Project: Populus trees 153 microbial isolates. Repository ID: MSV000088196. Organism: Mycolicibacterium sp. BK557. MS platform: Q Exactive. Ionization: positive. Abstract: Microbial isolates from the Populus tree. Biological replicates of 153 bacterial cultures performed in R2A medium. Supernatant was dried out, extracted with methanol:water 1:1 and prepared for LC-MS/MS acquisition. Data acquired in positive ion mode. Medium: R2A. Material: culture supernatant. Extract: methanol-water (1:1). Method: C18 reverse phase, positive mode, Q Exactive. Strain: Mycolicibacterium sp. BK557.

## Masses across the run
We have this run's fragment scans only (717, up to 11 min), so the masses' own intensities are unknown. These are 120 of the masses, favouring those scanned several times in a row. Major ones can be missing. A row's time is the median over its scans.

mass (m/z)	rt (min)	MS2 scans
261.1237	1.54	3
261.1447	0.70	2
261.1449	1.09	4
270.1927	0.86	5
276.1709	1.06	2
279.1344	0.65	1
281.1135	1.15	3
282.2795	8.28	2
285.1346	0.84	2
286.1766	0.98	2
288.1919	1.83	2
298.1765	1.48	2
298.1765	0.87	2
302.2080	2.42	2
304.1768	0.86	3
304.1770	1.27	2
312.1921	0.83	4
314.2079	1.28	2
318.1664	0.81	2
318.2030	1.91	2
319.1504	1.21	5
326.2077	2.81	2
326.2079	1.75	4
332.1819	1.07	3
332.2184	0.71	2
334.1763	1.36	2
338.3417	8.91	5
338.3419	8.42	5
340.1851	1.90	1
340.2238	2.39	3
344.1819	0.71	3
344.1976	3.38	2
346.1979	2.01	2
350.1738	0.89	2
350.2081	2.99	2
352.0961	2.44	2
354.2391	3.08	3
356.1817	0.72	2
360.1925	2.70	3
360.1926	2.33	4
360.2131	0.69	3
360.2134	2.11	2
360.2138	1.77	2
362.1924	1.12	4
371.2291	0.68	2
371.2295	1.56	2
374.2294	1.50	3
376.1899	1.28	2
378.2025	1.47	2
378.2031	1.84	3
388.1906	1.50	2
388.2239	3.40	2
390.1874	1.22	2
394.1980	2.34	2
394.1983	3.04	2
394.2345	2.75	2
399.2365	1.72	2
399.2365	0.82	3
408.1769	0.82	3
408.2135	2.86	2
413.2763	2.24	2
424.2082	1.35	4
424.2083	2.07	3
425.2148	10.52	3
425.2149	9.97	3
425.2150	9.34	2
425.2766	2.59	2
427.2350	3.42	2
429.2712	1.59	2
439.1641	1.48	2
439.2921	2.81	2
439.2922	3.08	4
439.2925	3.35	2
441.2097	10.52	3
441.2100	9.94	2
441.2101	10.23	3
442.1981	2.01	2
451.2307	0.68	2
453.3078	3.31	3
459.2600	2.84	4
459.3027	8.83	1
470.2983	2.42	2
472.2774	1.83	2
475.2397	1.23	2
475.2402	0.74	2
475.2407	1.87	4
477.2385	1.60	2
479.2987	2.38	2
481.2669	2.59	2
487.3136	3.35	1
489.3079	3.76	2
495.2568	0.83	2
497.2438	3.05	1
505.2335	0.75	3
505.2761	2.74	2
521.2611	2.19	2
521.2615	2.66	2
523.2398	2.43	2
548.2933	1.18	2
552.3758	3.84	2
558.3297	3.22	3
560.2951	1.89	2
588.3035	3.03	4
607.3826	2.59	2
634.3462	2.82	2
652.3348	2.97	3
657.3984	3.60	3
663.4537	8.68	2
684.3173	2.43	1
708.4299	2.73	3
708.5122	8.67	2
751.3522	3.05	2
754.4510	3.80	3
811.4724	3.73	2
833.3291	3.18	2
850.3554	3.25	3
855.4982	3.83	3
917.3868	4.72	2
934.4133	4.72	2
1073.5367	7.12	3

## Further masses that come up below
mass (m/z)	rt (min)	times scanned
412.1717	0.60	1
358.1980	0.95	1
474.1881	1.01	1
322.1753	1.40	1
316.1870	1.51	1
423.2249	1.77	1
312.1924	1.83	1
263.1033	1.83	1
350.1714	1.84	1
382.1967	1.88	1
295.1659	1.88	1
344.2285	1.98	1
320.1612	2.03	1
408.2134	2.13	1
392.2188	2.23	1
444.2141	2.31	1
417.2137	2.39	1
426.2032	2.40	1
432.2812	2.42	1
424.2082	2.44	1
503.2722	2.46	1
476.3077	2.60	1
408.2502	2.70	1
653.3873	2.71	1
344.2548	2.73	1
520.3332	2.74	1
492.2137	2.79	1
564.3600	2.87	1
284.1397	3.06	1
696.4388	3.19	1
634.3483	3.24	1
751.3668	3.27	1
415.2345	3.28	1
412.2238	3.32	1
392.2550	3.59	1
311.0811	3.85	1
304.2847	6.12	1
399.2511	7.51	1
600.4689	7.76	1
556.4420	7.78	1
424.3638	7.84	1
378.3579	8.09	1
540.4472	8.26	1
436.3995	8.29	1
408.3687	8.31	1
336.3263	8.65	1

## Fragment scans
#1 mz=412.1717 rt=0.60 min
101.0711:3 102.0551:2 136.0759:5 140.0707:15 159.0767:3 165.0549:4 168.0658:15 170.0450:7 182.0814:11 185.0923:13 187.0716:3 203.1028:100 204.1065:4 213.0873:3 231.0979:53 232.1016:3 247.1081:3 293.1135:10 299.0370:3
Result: Tentatively Thr-Glu-Tyr, CC(O)C(N)C(=O)NC(CCC(=O)O)C(=O)NC(Cc1ccc(O)cc1)C(=O)O or a related isomer (C18H25N3O8, [M+H]+). Estimated probability 0.52.
Peak assignments:
  136.0759 C8H10NO+
  140.0707 C7H10NO2+
  168.0658 C8H10NO3+
  170.0450 C7H8NO4+
  182.0814 C9H12NO3+
  185.0923 C8H13N2O3+
  203.1028 C8H15N2O4+
  231.0979 C9H15N2O5+
  293.1135 C14H17N2O5+
Ranked candidates for C18H25N3O8 [M+H]+:
  Thr-Glu-Tyr, CC(O)C(N)C(=O)NC(CCC(=O)O)C(=O)NC(Cc1ccc(O)cc1)C(=O)O 0.25
  not listed 0.75

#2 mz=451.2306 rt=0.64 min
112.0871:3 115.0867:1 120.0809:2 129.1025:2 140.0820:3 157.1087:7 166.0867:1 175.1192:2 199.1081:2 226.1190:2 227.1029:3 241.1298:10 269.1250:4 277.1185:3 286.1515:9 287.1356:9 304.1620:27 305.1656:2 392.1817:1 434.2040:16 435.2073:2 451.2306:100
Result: Tentatively Arg-Glu-Phe, NC(N)=NCCCC(N)C(=O)NC(CCC(=O)O)C(=O)NC(Cc1ccccc1)C(=O)O or a related isomer (C20H30N6O6, [M+H]+). Estimated probability 0.52.
Peak assignments:
  112.0871 C5H10N3+
  115.0867 C5H11N2O+
  140.0820 C6H10N3O+
  157.1087 C6H13N4O+
  166.0867 C9H12NO2+
  175.1192 C6H15N4O2+
  199.1081 C9H15N2O3+
  226.1190 C10H16N3O3+
  227.1029 C10H15N2O4+
  241.1298 C10H17N4O3+
  269.1250 C11H17N4O4+
  277.1185 C14H17N2O4+
  286.1515 C11H20N5O4+
  287.1356 C11H19N4O5+
  304.1620 C11H22N5O5+
  392.1817 C19H26N3O6+ (loss of CH5N3)
  434.2040 C20H28N5O6+ (loss of NH3)
  451.2306 precursor
Ranked candidates for C20H30N6O6 [M+H]+:
  Arg-Glu-Phe, NC(N)=NCCCC(N)C(=O)NC(CCC(=O)O)C(=O)NC(Cc1ccccc1)C(=O)O 0.22
  not listed 0.78

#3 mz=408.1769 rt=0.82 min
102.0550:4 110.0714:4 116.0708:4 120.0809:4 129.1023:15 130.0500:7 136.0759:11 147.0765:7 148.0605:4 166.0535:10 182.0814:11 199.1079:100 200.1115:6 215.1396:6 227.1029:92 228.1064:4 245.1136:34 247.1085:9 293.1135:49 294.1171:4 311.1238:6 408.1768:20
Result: Tentatively Pro-Glu-Tyr, O=C(O)CCC(NC(=O)C1CCCN1)C(=O)NC(Cc1ccc(O)cc1)C(=O)O or a related isomer (C19H25N3O7, [M+H]+). Estimated probability 0.52.
Peak assignments:
  102.0550 C4H8NO2+
  110.0714 C5H8N3+
  116.0708 C5H10NO2+
  130.0500 C5H8NO3+
  136.0759 C8H10NO+
  147.0765 C5H11N2O3+
  182.0814 C9H12NO3+
  199.1079 C9H15N2O3+
  215.1396 C10H19N2O3+
  227.1029 C10H15N2O4+
  245.1136 C10H17N2O5+
  247.1085 C13H15N2O3+
  293.1135 C14H17N2O5+
  311.1238 C14H19N2O6+ (loss of C5H7NO)
  408.1768 precursor
Ranked candidates for C19H25N3O7 [M+H]+:
  Pro-Glu-Tyr, O=C(O)CCC(NC(=O)C1CCCN1)C(=O)NC(Cc1ccc(O)cc1)C(=O)O 0.30
  not listed 0.70

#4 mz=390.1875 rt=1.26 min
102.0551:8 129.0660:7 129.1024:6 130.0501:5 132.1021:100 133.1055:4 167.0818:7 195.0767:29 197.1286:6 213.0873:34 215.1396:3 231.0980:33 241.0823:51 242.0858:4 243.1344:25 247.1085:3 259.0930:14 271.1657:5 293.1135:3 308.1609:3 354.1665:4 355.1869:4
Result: Tentatively Glu-Ile-Glu, CCC(C)C(NC(=O)C(N)CCC(=O)O)C(=O)NC(CCC(=O)O)C(=O)O or a related isomer (C16H27N3O8, [M+H]+). Estimated probability 0.51.
Peak assignments:
  102.0551 C4H8NO2+
  129.0660 C5H9N2O2+
  130.0501 C5H8NO3+
  132.1021 C6H14NO2+
  167.0818 C8H11N2O2+
  195.0767 C9H11N2O3+
  197.1286 C10H17N2O2+
  213.0873 C9H13N2O4+
  231.0980 C9H15N2O5+
  241.0823 C10H13N2O5+
  243.1344 C11H19N2O4+
  259.0930 C10H15N2O6+
  271.1657 C13H23N2O4+

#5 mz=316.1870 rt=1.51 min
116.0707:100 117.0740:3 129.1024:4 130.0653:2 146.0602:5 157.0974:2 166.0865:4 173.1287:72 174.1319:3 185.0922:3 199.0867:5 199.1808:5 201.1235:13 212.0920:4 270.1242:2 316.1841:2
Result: Tentatively Leu-Ser-Pro, CC(C)CC(N)C(=O)NC(CO)C(=O)N1CCCC1C(=O)O or a related isomer (C14H25N3O5, [M+H]+). Estimated probability 0.51. Class: Carboxylic acids and derivatives.
Peak assignments:
  116.0707 C5H10NO2+
  146.0602 C9H8NO+
  173.1287 C8H17N2O2+
  199.0867 C12H11N2O+
  199.1808 C11H23N2O+
  201.1235 C9H17N2O3+
  316.1841 precursor

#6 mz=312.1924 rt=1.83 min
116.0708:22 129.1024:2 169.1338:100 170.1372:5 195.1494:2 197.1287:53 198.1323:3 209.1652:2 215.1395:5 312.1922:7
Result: Tentatively Pro-Val-Pro, CC(C)C(NC(=O)C1CCCN1)C(=O)N1CCCC1C(=O)O or a related isomer (C15H25N3O4, [M+H]+). Estimated probability 0.52. Class: Carboxylic acids and derivatives.
Peak assignments:
  116.0708 C5H10NO2+
  169.1338 C9H17N2O+
  197.1287 C10H17N2O2+
  215.1395 C10H19N2O3+ (loss of C5H7NO)
  312.1922 precursor
Ranked candidates for C15H25N3O4 [M+H]+:
  Pro-Val-Pro, CC(C)C(NC(=O)C1CCCN1)C(=O)N1CCCC1C(=O)O 0.30
  Val-pro-pro, CC(C)C(N)C(=O)N1CCCC1C(=O)N1CCCC1C(=O)O 0.11
  not listed 0.59

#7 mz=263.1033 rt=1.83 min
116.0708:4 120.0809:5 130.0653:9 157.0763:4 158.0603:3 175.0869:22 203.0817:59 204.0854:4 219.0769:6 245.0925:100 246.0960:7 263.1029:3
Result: Tentatively O=C(O)CC1NC(=O)C(Cc2ccccc2)NC1=O or a related isomer (C13H14N2O4, [M+H]+). Estimated probability 0.63. Class: Carboxylic acids and derivatives.
Peak assignments:
  130.0653 C9H8N+
  175.0869 C10H11N2O+ (loss of C3H4O3)
  203.0817 C11H11N2O2+ (loss of C2H4O2)
  219.0769 C11H11N2O3+ (loss of C2H4O)
  245.0925 C13H13N2O3+ (loss of H2O)
  263.1029 precursor

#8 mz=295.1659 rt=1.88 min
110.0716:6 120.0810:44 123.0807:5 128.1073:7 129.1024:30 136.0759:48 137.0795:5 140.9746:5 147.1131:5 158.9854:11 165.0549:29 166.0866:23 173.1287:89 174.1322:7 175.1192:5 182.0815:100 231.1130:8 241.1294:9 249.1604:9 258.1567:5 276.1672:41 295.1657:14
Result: Likely H-Tyr-Leu-OH, CC(C)CC(NC(=O)C(N)Cc1ccc(O)cc1)C(=O)O or a close isomer (C15H22N2O4, [M+H]+). Estimated probability 0.71. Class: Carboxylic acids and derivatives.
Peak assignments:
  123.0807 C8H11O+
  128.1073 C7H14NO+
  136.0759 C8H10NO+
  147.1131 C6H15N2O2+
  165.0549 C9H9O3+
  166.0866 C9H12NO2+
  173.1287 C8H17N2O2+
  182.0815 C9H12NO3+
  231.1130 C13H15N2O2+
  249.1604 C14H21N2O2+ (loss of CH2O2)
  295.1657 precursor

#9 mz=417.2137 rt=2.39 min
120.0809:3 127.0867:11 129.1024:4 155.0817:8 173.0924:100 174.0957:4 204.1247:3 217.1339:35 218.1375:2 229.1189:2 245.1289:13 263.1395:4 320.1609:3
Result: Tentatively O=C(O)CNC(=O)C1CCCN1C(=O)C(Cc1ccccc1)NC(=O)C1CCCN1 or a related isomer (C21H28N4O5, [M+H]+). Estimated probability 0.53.
Peak assignments:
  127.0867 C6H11N2O+
  155.0817 C7H11N2O2+
  173.0924 C7H13N2O3+
  217.1339 C13H17N2O+
  245.1289 C14H17N2O2+

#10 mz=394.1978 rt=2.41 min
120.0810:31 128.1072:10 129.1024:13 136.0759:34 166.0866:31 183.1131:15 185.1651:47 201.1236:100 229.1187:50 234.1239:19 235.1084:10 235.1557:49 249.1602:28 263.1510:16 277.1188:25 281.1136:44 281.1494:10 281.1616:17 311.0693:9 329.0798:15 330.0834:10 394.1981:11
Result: Likely Glu-Val-Phe, CC(C)C(NC(=O)C(N)CCC(=O)O)C(=O)NC(Cc1ccccc1)C(=O)O or a close isomer (C19H27N3O6, [M+H]+). Estimated probability 0.79.
Peak assignments:
  128.1072 C7H14NO+
  136.0759 C8H10NO+
  166.0866 C9H12NO2+
  183.1131 C9H15N2O2+
  185.1651 C10H21N2O+
  201.1236 C9H17N2O3+
  229.1187 C10H17N2O4+
  234.1239 C12H16N3O2+
  235.1084 C12H15N2O3+
  249.1602 C14H21N2O2+
  263.1510 C15H21NO3+•
  277.1188 C14H17N2O4+
  281.1136 C13H17N2O5+
  281.1494 C14H21N2O4+
  281.1616 C15H23NO4+•
  394.1981 precursor

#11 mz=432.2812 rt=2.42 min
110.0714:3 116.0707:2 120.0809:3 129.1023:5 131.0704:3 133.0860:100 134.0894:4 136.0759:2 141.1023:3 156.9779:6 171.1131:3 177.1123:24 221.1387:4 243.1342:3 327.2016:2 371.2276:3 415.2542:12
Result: [M+NH4]+ of C18H38O10, probably Nonaethylene glycol, OCCOCCOCCOCCOCCOCCOCCOCCOCCO. Estimated probability 0.89. Class: Organooxygen compounds.
Peak assignments:
  133.0860 C6H13O3+ from *CCOCCOCCO
  177.1123 C8H17O4+ from *CCOCCOCCOCCO
  221.1387 C10H21O5+ from *CCOCCOCCOCCOCCO
  415.2542 C18H39O10+ (loss of NH3)
Ranked candidates for C18H38O10 [M+NH4]+:
  Nonaethylene glycol, OCCOCCOCCOCCOCCOCCOCCOCCOCCO 0.89
  not listed 0.11

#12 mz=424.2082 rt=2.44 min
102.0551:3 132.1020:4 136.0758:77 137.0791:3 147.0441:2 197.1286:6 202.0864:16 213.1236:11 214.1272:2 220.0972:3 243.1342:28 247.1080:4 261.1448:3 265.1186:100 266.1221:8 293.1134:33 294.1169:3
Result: Tentatively Tyr-Leu-Glu, CC(C)CC(NC(=O)C(N)Cc1ccc(O)cc1)C(=O)NC(CCC(=O)O)C(=O)O or a related isomer (C20H29N3O7, [M+H]+). Estimated probability 0.51.
Peak assignments:
  132.1020 C6H14NO2+
  136.0758 C8H10NO+
  197.1286 C10H17N2O2+
  202.0864 C12H12NO2+
  213.1236 C10H17N2O3+
  243.1342 C11H19N2O4+
  247.1080 C13H15N2O3+
  265.1186 C13H17N2O4+
  293.1134 C14H17N2O5+

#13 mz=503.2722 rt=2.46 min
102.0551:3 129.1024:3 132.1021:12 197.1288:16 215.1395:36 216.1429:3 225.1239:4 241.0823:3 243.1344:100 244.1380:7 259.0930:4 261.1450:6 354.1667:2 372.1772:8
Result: Tentatively CC(C)CC(N)C(=O)NC(CCC(=O)O)C(=O)NC(CCC(=O)O)C(=O)NC(CC(C)C)C(=O)O or a related isomer (C22H38N4O9, [M+H]+). Estimated probability 0.51. Class: Polypeptides.
Peak assignments:
  132.1021 C6H14NO2+
  197.1288 C10H17N2O2+
  215.1395 C10H19N2O3+
  243.1344 C11H19N2O4+
  259.0930 C10H15N2O6+
  261.1450 C11H21N2O5+
  372.1772 C16H26N3O7+
Ranked candidates for C22H38N4O9 [M+H]+:
  CC(C)CC(N)C(=O)NC(CCC(=O)O)C(=O)NC(CCC(=O)O)C(=O)NC(CC(C)C)C(=O)O 0.16
  not listed 0.84

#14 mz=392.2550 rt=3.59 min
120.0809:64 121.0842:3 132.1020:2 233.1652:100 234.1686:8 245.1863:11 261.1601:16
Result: Tentatively Phe-Leu-Leu, CC(C)CC(NC(=O)C(CC(C)C)NC(=O)C(N)Cc1ccccc1)C(=O)O or a related isomer (C21H33N3O4, [M+H]+). Estimated probability 0.53. Class: Polypeptides.
Peak assignments:
  233.1652 C14H21N2O+
  245.1863 C12H25N2O3+
  261.1601 C15H21N2O2+
Ranked candidates for C21H33N3O4 [M+H]+:
  Phe-Leu-Leu, CC(C)CC(NC(=O)C(CC(C)C)NC(=O)C(N)Cc1ccccc1)C(=O)O 0.34
  Phe-Leu-Ile, CCC(C)C(NC(=O)C(CC(C)C)NC(=O)C(N)Cc1ccccc1)C(=O)O 0.14
  Phe-Ile-Leu, CCC(C)C(NC(=O)C(N)Cc1ccccc1)C(=O)NC(CC(C)C)C(=O)O 0.08
  Phe-Ile-Ile, CCC(C)C(NC(=O)C(NC(=O)C(N)Cc1ccccc1)C(C)CC)C(=O)O 0.05
  not listed 0.39

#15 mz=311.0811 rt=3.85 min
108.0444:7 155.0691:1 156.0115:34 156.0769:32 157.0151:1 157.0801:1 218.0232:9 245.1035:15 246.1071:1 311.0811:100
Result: Sulfadimethoxine, C12H14N4O4S, [M+H]+, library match (level 2). SMILES COc1cc(NS(=O)(=O)c2ccc(N)cc2)nc(OC)n1. Belongs to Benzene and substituted derivatives.
Peak assignments:
  108.0444 C6H6NO+
  156.0115 C6H6NO2S+ from *S(=O)(=O)c1ccc(N)cc1
  156.0769 C6H10N3O2+ from *Nc1cc(OC)nc(OC)n1
  218.0232 C6H8N3O4S+ from *S(=O)(=O)Nc1cc(OC)nc(OC)n1
  245.1035 C12H13N4O2+ (loss of H2O2S)
  311.0811 precursor

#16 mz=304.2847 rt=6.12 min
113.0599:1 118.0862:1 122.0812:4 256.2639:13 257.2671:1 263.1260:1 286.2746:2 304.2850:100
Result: Tentatively N,N-bis(2-hydroxyethyl)tridecan-1-amine oxide, CCCCCCCCCCCCC[N+]([O-])(CCO)CCO or a related isomer (C17H37NO3, [M+H]+). Estimated probability 0.69. Class: Organonitrogen compounds.
Peak assignments:
  113.0599 C6H9O2+
  118.0862 C5H12NO2+
  122.0812 C4H12NO3+
  256.2639 C16H34NO+ (loss of CH4O2)
  286.2746 C17H36NO2+ (loss of H2O)
  304.2850 precursor

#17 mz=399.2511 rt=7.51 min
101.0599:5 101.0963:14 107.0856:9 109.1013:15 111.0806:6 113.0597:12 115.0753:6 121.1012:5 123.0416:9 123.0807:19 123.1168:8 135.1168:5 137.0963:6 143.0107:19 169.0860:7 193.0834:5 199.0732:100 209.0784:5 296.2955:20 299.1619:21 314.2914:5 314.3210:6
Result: [M+H]+ of C18H39O7P, probably Tri(butoxyethyl)phosphate, CCCCOCCOP(=O)(OCCOCCCC)OCCOCCCC. Estimated probability 0.88. Class: Organic phosphoric acids and derivatives.
Peak assignments:
  101.0599 C5H9O2+
  101.0963 C6H13O+ from *CCOCCCC
  107.0856 C8H11+
  109.1013 C8H13+
  111.0806 C7H11O+
  113.0597 C6H9O2+
  115.0753 C6H11O2+
  121.1012 C9H13+
  123.0807 C8H11O+
  123.1168 C9H15+
  135.1168 C10H15+
  137.0963 C9H13O+
  143.0107 C2H8O5P+
  169.0860 C9H13O3+
  199.0732 C6H16O5P+
  299.1619 C12H28O6P+ from *OP(=O)(OCCOCCCC)OCCOCCCC
Ranked candidates for C18H39O7P [M+H]+:
  Tri(butoxyethyl)phosphate, CCCCOCCOP(=O)(OCCOCCCC)OCCOCCCC 0.88
  not listed 0.12

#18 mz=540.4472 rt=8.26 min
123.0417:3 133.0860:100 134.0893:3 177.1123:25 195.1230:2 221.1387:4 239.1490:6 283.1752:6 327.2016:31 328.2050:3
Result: Tentatively CCCCCCCCCCCCCCOCCOCCOCCOCCOCCOCCOCCO or a related isomer (C28H58O8, [M+NH4]+). Estimated probability 0.51. Class: Organooxygen compounds.
Peak assignments:
  239.1490 C10H23O6+
  283.1752 C12H27O7+
  327.2016 C14H31O8+

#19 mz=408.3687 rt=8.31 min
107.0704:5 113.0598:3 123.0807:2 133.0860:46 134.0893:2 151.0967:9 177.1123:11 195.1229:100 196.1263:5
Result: Tentatively 2-[2-[2-(2-tetradecoxyethoxy)ethoxy]ethoxy]ethanol, CCCCCCCCCCCCCCOCCOCCOCCOCCO or a related isomer (C22H46O5, [M+NH4]+). Estimated probability 0.69. Class: Organooxygen compounds.
Peak assignments:
  107.0704 C4H11O3+
  151.0967 C6H15O4+
  195.1229 C8H19O5+

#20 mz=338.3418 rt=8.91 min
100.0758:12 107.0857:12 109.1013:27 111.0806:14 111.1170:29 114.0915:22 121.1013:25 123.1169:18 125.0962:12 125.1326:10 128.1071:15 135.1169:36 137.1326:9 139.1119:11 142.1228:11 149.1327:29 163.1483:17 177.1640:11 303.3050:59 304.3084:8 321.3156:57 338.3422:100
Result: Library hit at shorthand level: FA 22:1 amide | C22H43NO | [M+H]+.
Peak assignments:
  109.1013 C8H13+
  111.1170 C8H15+
  114.0915 C6H12NO+
  121.1013 C9H13+
  123.1169 C9H15+
  125.1326 C9H17+
  128.1071 C7H14NO+
  135.1169 C10H15+
  137.1326 C10H17+
  139.1119 C9H15O+
  142.1228 C8H16NO+
  149.1327 C11H17+
  163.1483 C12H19+
  177.1640 C13H21+
  303.3050 C22H39+ (loss of H2O + NH3)
  321.3156 C22H41O+ (loss of NH3)
  338.3422 precursor

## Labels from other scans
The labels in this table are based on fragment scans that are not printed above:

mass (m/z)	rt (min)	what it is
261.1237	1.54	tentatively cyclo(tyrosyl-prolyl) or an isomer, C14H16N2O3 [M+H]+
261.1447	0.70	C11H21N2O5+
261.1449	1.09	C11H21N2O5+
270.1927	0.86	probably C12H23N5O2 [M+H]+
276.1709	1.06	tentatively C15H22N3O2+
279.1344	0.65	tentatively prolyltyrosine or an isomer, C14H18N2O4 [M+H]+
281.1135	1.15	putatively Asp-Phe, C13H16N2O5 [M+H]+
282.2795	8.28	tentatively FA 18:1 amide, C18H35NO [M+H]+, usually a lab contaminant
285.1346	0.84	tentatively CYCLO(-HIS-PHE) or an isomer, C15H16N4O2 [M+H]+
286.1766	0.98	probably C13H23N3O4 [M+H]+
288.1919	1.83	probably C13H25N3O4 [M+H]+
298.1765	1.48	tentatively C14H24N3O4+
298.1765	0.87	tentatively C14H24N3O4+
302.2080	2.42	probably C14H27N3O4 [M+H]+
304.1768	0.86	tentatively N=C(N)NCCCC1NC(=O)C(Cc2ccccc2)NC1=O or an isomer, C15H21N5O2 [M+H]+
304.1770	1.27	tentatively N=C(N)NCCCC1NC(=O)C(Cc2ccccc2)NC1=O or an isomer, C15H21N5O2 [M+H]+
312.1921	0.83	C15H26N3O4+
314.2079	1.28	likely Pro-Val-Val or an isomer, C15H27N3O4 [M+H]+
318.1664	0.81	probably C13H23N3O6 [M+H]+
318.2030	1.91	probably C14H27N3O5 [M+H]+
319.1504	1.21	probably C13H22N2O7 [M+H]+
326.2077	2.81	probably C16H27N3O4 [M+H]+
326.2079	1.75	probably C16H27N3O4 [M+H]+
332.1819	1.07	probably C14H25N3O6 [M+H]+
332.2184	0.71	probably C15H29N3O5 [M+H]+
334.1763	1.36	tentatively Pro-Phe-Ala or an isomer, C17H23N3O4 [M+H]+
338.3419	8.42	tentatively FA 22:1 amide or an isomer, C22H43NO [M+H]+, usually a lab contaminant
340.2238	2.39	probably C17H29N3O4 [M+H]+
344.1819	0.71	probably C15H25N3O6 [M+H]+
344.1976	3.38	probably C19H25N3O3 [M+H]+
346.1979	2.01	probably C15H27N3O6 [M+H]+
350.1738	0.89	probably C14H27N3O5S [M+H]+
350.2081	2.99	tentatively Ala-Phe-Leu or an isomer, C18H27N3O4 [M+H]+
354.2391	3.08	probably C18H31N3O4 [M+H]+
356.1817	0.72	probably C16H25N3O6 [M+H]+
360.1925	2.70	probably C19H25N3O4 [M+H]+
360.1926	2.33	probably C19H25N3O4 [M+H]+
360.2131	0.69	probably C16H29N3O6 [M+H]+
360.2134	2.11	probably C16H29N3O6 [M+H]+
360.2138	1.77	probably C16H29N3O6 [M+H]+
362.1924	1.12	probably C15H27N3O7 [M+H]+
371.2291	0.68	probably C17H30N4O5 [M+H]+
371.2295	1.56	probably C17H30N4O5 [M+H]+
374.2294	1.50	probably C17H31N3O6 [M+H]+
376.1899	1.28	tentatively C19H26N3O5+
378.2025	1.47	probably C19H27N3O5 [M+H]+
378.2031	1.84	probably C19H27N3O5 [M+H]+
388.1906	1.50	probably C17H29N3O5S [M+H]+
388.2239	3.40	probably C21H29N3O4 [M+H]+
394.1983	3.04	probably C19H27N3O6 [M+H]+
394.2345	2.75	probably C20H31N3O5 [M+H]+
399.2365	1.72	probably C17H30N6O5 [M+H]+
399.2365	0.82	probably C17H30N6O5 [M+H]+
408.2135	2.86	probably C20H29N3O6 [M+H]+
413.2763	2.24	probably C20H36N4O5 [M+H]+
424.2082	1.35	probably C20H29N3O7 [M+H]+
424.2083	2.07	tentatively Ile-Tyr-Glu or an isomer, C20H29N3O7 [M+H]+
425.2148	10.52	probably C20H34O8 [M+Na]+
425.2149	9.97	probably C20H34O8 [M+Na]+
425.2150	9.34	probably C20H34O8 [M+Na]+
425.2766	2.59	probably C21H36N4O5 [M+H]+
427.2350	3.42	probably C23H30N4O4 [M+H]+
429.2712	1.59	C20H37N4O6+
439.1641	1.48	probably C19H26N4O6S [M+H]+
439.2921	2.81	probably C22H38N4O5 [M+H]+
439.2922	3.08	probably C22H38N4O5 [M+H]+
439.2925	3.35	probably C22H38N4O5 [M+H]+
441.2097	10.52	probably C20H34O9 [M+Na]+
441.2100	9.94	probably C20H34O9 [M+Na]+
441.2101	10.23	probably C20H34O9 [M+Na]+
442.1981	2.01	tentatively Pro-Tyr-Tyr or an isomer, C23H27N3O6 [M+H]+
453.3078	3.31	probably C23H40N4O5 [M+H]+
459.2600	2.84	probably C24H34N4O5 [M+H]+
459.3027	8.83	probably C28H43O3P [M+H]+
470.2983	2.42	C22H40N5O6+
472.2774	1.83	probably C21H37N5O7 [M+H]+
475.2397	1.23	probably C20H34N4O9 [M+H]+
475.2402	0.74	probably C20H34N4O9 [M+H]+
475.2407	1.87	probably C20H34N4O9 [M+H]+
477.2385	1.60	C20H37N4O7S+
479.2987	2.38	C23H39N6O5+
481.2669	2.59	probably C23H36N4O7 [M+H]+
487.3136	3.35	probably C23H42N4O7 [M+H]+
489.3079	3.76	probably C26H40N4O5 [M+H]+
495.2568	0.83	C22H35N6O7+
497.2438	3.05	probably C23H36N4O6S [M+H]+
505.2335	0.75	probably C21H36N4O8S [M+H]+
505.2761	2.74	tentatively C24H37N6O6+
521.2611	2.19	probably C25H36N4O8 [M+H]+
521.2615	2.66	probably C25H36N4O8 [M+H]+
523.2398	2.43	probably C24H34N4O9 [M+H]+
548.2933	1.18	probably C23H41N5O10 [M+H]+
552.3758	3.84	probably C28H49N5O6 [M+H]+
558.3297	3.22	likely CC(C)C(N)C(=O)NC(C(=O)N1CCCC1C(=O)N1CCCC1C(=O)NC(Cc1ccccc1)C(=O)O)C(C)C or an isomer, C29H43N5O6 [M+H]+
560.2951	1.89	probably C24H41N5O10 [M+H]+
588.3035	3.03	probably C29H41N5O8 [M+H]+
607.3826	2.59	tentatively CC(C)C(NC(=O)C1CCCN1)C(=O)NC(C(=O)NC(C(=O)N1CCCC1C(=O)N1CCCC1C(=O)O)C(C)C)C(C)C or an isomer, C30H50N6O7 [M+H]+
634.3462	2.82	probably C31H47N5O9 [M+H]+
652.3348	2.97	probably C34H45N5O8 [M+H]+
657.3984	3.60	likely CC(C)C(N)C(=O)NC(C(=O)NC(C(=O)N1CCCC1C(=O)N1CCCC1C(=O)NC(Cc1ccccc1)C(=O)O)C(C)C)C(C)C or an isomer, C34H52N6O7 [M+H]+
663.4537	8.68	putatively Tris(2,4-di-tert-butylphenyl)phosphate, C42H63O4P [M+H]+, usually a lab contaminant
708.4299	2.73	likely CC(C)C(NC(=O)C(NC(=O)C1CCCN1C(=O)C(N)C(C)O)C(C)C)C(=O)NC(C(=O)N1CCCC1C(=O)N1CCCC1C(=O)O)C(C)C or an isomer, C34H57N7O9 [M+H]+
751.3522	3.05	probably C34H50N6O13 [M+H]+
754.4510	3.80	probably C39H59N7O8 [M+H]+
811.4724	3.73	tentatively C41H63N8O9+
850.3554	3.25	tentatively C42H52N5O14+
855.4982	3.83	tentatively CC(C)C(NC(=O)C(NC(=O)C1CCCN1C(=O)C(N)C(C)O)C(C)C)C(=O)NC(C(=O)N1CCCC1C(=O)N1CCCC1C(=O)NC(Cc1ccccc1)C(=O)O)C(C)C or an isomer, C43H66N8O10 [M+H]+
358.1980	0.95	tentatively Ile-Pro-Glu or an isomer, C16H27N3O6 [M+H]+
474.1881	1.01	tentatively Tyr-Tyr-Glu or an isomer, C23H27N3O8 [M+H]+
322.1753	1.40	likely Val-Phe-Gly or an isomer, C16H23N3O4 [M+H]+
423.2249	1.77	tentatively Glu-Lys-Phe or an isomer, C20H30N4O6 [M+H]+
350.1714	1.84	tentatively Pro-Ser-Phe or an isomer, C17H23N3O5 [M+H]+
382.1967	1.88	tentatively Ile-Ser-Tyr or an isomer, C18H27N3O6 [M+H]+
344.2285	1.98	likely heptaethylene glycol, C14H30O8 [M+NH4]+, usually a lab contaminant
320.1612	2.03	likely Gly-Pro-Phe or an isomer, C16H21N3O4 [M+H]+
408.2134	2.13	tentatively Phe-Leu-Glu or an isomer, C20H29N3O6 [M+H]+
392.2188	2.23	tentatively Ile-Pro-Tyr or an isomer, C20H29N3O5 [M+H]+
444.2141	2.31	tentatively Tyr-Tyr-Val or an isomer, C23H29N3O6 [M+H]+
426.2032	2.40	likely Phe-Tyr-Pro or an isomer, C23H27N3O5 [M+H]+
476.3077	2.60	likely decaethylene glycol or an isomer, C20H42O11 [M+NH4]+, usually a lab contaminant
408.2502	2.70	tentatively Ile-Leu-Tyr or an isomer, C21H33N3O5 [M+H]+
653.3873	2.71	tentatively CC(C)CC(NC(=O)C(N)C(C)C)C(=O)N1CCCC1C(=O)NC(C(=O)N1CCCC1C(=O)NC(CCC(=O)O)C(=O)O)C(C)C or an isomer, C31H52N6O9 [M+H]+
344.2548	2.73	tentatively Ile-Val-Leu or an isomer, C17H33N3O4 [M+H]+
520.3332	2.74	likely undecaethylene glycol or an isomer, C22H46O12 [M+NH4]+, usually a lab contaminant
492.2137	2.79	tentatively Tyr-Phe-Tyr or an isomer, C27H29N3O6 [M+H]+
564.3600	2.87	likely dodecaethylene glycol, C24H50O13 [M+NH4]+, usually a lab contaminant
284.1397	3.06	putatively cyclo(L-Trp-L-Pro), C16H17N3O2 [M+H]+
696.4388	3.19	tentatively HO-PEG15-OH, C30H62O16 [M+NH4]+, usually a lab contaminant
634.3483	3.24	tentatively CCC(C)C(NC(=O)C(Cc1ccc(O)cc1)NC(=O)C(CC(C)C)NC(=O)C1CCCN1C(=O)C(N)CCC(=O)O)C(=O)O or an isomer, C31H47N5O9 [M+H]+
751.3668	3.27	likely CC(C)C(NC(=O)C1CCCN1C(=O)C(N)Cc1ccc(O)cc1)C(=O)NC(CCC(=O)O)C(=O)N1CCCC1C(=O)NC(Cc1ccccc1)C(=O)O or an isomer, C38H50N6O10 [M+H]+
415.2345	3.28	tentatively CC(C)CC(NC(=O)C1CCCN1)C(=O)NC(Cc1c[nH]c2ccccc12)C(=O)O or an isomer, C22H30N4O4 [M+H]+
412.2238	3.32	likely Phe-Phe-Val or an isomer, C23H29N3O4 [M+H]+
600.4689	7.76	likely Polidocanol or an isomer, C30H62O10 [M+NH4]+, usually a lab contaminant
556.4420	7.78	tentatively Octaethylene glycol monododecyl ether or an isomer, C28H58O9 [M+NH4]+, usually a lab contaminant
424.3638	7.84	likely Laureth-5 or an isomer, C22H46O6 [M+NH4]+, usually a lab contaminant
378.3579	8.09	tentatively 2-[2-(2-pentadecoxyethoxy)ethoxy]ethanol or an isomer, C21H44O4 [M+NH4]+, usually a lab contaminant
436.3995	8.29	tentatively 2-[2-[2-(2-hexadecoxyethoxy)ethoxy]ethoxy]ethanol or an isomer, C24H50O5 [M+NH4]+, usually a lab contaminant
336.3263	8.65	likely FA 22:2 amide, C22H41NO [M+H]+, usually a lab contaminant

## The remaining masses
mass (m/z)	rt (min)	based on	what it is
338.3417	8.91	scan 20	putatively FA 22:1 amide, C22H43NO [M+H]+, usually a lab contaminant
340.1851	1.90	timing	probably [M+Na]+ of the molecule that gives 318.2030 (C14H27N3O5)
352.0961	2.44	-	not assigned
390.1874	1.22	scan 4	tentatively Glu-Ile-Glu or an isomer, C16H27N3O8 [M+H]+
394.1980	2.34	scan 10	likely Glu-Val-Phe or an isomer, C19H27N3O6 [M+H]+
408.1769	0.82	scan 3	tentatively Pro-Glu-Tyr or an isomer, C19H25N3O7 [M+H]+
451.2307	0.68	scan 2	tentatively Arg-Glu-Phe or an isomer, C20H30N6O6 [M+H]+
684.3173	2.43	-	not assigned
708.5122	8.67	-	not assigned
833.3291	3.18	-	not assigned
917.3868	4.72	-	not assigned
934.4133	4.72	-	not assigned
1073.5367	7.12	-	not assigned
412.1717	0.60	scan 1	tentatively Thr-Glu-Tyr or an isomer, C18H25N3O8 [M+H]+
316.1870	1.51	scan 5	tentatively Leu-Ser-Pro or an isomer, C14H25N3O5 [M+H]+
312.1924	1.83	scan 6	tentatively Pro-Val-Pro or an isomer, C15H25N3O4 [M+H]+
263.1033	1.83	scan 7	tentatively O=C(O)CC1NC(=O)C(Cc2ccccc2)NC1=O or an isomer, C13H14N2O4 [M+H]+
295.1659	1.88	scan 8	likely H-Tyr-Leu-OH or an isomer, C15H22N2O4 [M+H]+
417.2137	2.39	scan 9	tentatively O=C(O)CNC(=O)C1CCCN1C(=O)C(Cc1ccccc1)NC(=O)C1CCCN1 or an isomer, C21H28N4O5 [M+H]+
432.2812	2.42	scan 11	likely Nonaethylene glycol, C18H38O10 [M+NH4]+, usually a lab contaminant
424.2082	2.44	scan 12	tentatively Tyr-Leu-Glu or an isomer, C20H29N3O7 [M+H]+
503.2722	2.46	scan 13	tentatively CC(C)CC(N)C(=O)NC(CCC(=O)O)C(=O)NC(CCC(=O)O)C(=O)NC(CC(C)C)C(=O)O or an isomer, C22H38N4O9 [M+H]+
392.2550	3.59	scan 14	tentatively Phe-Leu-Leu or an isomer, C21H33N3O4 [M+H]+
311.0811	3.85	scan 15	putatively Sulfadimethoxine, C12H14N4O4S [M+H]+, often an added standard
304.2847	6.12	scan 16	tentatively N,N-bis(2-hydroxyethyl)tridecan-1-amine oxide or an isomer, C17H37NO3 [M+H]+, usually a lab contaminant
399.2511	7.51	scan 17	likely Tri(butoxyethyl)phosphate, C18H39O7P [M+H]+, usually a lab contaminant
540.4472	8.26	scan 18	tentatively CCCCCCCCCCCCCCOCCOCCOCCOCCOCCOCCOCCO or an isomer, C28H58O8 [M+NH4]+, usually a lab contaminant
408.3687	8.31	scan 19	tentatively 2-[2-[2-(2-tetradecoxyethoxy)ethoxy]ethoxy]ethanol or an isomer, C22H46O5 [M+NH4]+, usually a lab contaminant

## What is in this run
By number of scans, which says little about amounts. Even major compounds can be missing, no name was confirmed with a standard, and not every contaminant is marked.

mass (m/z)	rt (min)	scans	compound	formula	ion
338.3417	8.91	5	putatively FA 22:1 amide, usually a lab contaminant	C22H43NO	[M+H]+
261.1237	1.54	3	tentatively cyclo(tyrosyl-prolyl) or an isomer	C14H16N2O3	[M+H]+
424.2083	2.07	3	tentatively Ile-Tyr-Glu or an isomer	C20H29N3O7	[M+H]+
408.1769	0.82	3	tentatively Pro-Glu-Tyr or an isomer	C19H25N3O7	[M+H]+
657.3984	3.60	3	likely CC(C)C(N)C(=O)NC(C(=O)NC(C(=O)N1CCCC1C(=O)N1CCCC1C(=O)NC(Cc1ccccc1)C(=O)O)C(C)C)C(C)C or an isomer	C34H52N6O7	[M+H]+
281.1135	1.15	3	putatively Asp-Phe	C13H16N2O5	[M+H]+
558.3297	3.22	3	likely CC(C)C(N)C(=O)NC(C(=O)N1CCCC1C(=O)N1CCCC1C(=O)NC(Cc1ccccc1)C(=O)O)C(C)C or an isomer	C29H43N5O6	[M+H]+
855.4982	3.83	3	tentatively CC(C)C(NC(=O)C(NC(=O)C1CCCN1C(=O)C(N)C(C)O)C(C)C)C(=O)NC(C(=O)N1CCCC1C(=O)N1CCCC1C(=O)NC(Cc1ccccc1)C(=O)O)C(C)C or an isomer	C43H66N8O10	[M+H]+
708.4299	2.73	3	likely CC(C)C(NC(=O)C(NC(=O)C1CCCN1C(=O)C(N)C(C)O)C(C)C)C(=O)NC(C(=O)N1CCCC1C(=O)N1CCCC1C(=O)O)C(C)C or an isomer	C34H57N7O9	[M+H]+
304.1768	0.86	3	tentatively N=C(N)NCCCC1NC(=O)C(Cc2ccccc2)NC1=O or an isomer	C15H21N5O2	[M+H]+
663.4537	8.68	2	putatively Tris(2,4-di-tert-butylphenyl)phosphate, usually a lab contaminant	C42H63O4P	[M+H]+
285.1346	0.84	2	tentatively CYCLO(-HIS-PHE) or an isomer	C15H16N4O2	[M+H]+
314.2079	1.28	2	likely Pro-Val-Val or an isomer	C15H27N3O4	[M+H]+
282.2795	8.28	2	tentatively FA 18:1 amide, usually a lab contaminant	C18H35NO	[M+H]+
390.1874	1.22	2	tentatively Glu-Ile-Glu or an isomer	C16H27N3O8	[M+H]+
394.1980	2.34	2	likely Glu-Val-Phe or an isomer	C19H27N3O6	[M+H]+
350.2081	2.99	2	tentatively Ala-Phe-Leu or an isomer	C18H27N3O4	[M+H]+
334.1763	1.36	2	tentatively Pro-Phe-Ala or an isomer	C17H23N3O4	[M+H]+
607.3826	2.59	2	tentatively CC(C)C(NC(=O)C1CCCN1)C(=O)NC(C(=O)NC(C(=O)N1CCCC1C(=O)N1CCCC1C(=O)O)C(C)C)C(C)C or an isomer	C30H50N6O7	[M+H]+
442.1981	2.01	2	tentatively Pro-Tyr-Tyr or an isomer	C23H27N3O6	[M+H]+
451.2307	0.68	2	tentatively Arg-Glu-Phe or an isomer	C20H30N6O6	[M+H]+
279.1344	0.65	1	tentatively prolyltyrosine or an isomer	C14H18N2O4	[M+H]+
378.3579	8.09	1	tentatively 2-[2-(2-pentadecoxyethoxy)ethoxy]ethanol or an isomer, usually a lab contaminant	C21H44O4	[M+NH4]+
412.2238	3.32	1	likely Phe-Phe-Val or an isomer	C23H29N3O4	[M+H]+
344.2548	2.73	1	tentatively Ile-Val-Leu or an isomer	C17H33N3O4	[M+H]+
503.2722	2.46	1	tentatively CC(C)CC(N)C(=O)NC(CCC(=O)O)C(=O)NC(CCC(=O)O)C(=O)NC(CC(C)C)C(=O)O or an isomer	C22H38N4O9	[M+H]+
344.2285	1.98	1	likely heptaethylene glycol, usually a lab contaminant	C14H30O8	[M+NH4]+
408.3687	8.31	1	tentatively 2-[2-[2-(2-tetradecoxyethoxy)ethoxy]ethoxy]ethanol or an isomer, usually a lab contaminant	C22H46O5	[M+NH4]+
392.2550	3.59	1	tentatively Phe-Leu-Leu or an isomer	C21H33N3O4	[M+H]+
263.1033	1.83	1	tentatively O=C(O)CC1NC(=O)C(Cc2ccccc2)NC1=O or an isomer	C13H14N2O4	[M+H]+
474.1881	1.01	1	tentatively Tyr-Tyr-Glu or an isomer	C23H27N3O8	[M+H]+
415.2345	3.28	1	tentatively CC(C)CC(NC(=O)C1CCCN1)C(=O)NC(Cc1c[nH]c2ccccc12)C(=O)O or an isomer	C22H30N4O4	[M+H]+
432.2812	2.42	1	likely Nonaethylene glycol, usually a lab contaminant	C18H38O10	[M+NH4]+
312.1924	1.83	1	tentatively Pro-Val-Pro or an isomer	C15H25N3O4	[M+H]+
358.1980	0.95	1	tentatively Ile-Pro-Glu or an isomer	C16H27N3O6	[M+H]+
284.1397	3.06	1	putatively cyclo(L-Trp-L-Pro)	C16H17N3O2	[M+H]+
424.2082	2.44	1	tentatively Tyr-Leu-Glu or an isomer	C20H29N3O7	[M+H]+
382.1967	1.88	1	tentatively Ile-Ser-Tyr or an isomer	C18H27N3O6	[M+H]+
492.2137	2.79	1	tentatively Tyr-Phe-Tyr or an isomer	C27H29N3O6	[M+H]+
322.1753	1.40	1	likely Val-Phe-Gly or an isomer	C16H23N3O4	[M+H]+
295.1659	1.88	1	likely H-Tyr-Leu-OH or an isomer	C15H22N2O4	[M+H]+
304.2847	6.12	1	tentatively N,N-bis(2-hydroxyethyl)tridecan-1-amine oxide or an isomer, usually a lab contaminant	C17H37NO3	[M+H]+
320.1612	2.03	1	likely Gly-Pro-Phe or an isomer	C16H21N3O4	[M+H]+
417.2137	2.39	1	tentatively O=C(O)CNC(=O)C1CCCN1C(=O)C(Cc1ccccc1)NC(=O)C1CCCN1 or an isomer	C21H28N4O5	[M+H]+
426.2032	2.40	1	likely Phe-Tyr-Pro or an isomer	C23H27N3O5	[M+H]+
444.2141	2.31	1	tentatively Tyr-Tyr-Val or an isomer	C23H29N3O6	[M+H]+
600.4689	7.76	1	likely Polidocanol or an isomer, usually a lab contaminant	C30H62O10	[M+NH4]+
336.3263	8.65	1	likely FA 22:2 amide, usually a lab contaminant	C22H41NO	[M+H]+
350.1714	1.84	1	tentatively Pro-Ser-Phe or an isomer	C17H23N3O5	[M+H]+
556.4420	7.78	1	tentatively Octaethylene glycol monododecyl ether or an isomer, usually a lab contaminant	C28H58O9	[M+NH4]+
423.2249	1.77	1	tentatively Glu-Lys-Phe or an isomer	C20H30N4O6	[M+H]+
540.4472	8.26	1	tentatively CCCCCCCCCCCCCCOCCOCCOCCOCCOCCOCCOCCO or an isomer, usually a lab contaminant	C28H58O8	[M+NH4]+
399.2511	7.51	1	likely Tri(butoxyethyl)phosphate, usually a lab contaminant	C18H39O7P	[M+H]+
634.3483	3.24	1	tentatively CCC(C)C(NC(=O)C(Cc1ccc(O)cc1)NC(=O)C(CC(C)C)NC(=O)C1CCCN1C(=O)C(N)CCC(=O)O)C(=O)O or an isomer	C31H47N5O9	[M+H]+
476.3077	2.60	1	likely decaethylene glycol or an isomer, usually a lab contaminant	C20H42O11	[M+NH4]+
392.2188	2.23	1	tentatively Ile-Pro-Tyr or an isomer	C20H29N3O5	[M+H]+
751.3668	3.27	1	likely CC(C)C(NC(=O)C1CCCN1C(=O)C(N)Cc1ccc(O)cc1)C(=O)NC(CCC(=O)O)C(=O)N1CCCC1C(=O)NC(Cc1ccccc1)C(=O)O or an isomer	C38H50N6O10	[M+H]+
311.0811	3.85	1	putatively Sulfadimethoxine, often an added standard	C12H14N4O4S	[M+H]+
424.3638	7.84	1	likely Laureth-5 or an isomer, usually a lab contaminant	C22H46O6	[M+NH4]+
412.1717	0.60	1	tentatively Thr-Glu-Tyr or an isomer	C18H25N3O8	[M+H]+
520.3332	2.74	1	likely undecaethylene glycol or an isomer, usually a lab contaminant	C22H46O12	[M+NH4]+
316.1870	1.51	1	tentatively Leu-Ser-Pro or an isomer	C14H25N3O5	[M+H]+
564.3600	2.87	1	likely dodecaethylene glycol, usually a lab contaminant	C24H50O13	[M+NH4]+
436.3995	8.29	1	tentatively 2-[2-[2-(2-hexadecoxyethoxy)ethoxy]ethoxy]ethanol or an isomer, usually a lab contaminant	C24H50O5	[M+NH4]+
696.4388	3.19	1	tentatively HO-PEG15-OH, usually a lab contaminant	C30H62O16	[M+NH4]+
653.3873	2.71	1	tentatively CC(C)CC(NC(=O)C(N)C(C)C)C(=O)N1CCCC1C(=O)NC(C(=O)N1CCCC1C(=O)NC(CCC(=O)O)C(=O)O)C(C)C or an isomer	C31H52N6O9	[M+H]+
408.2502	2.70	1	tentatively Ile-Leu-Tyr or an isomer	C21H33N3O5	[M+H]+
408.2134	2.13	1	tentatively Phe-Leu-Glu or an isomer	C20H29N3O6	[M+H]+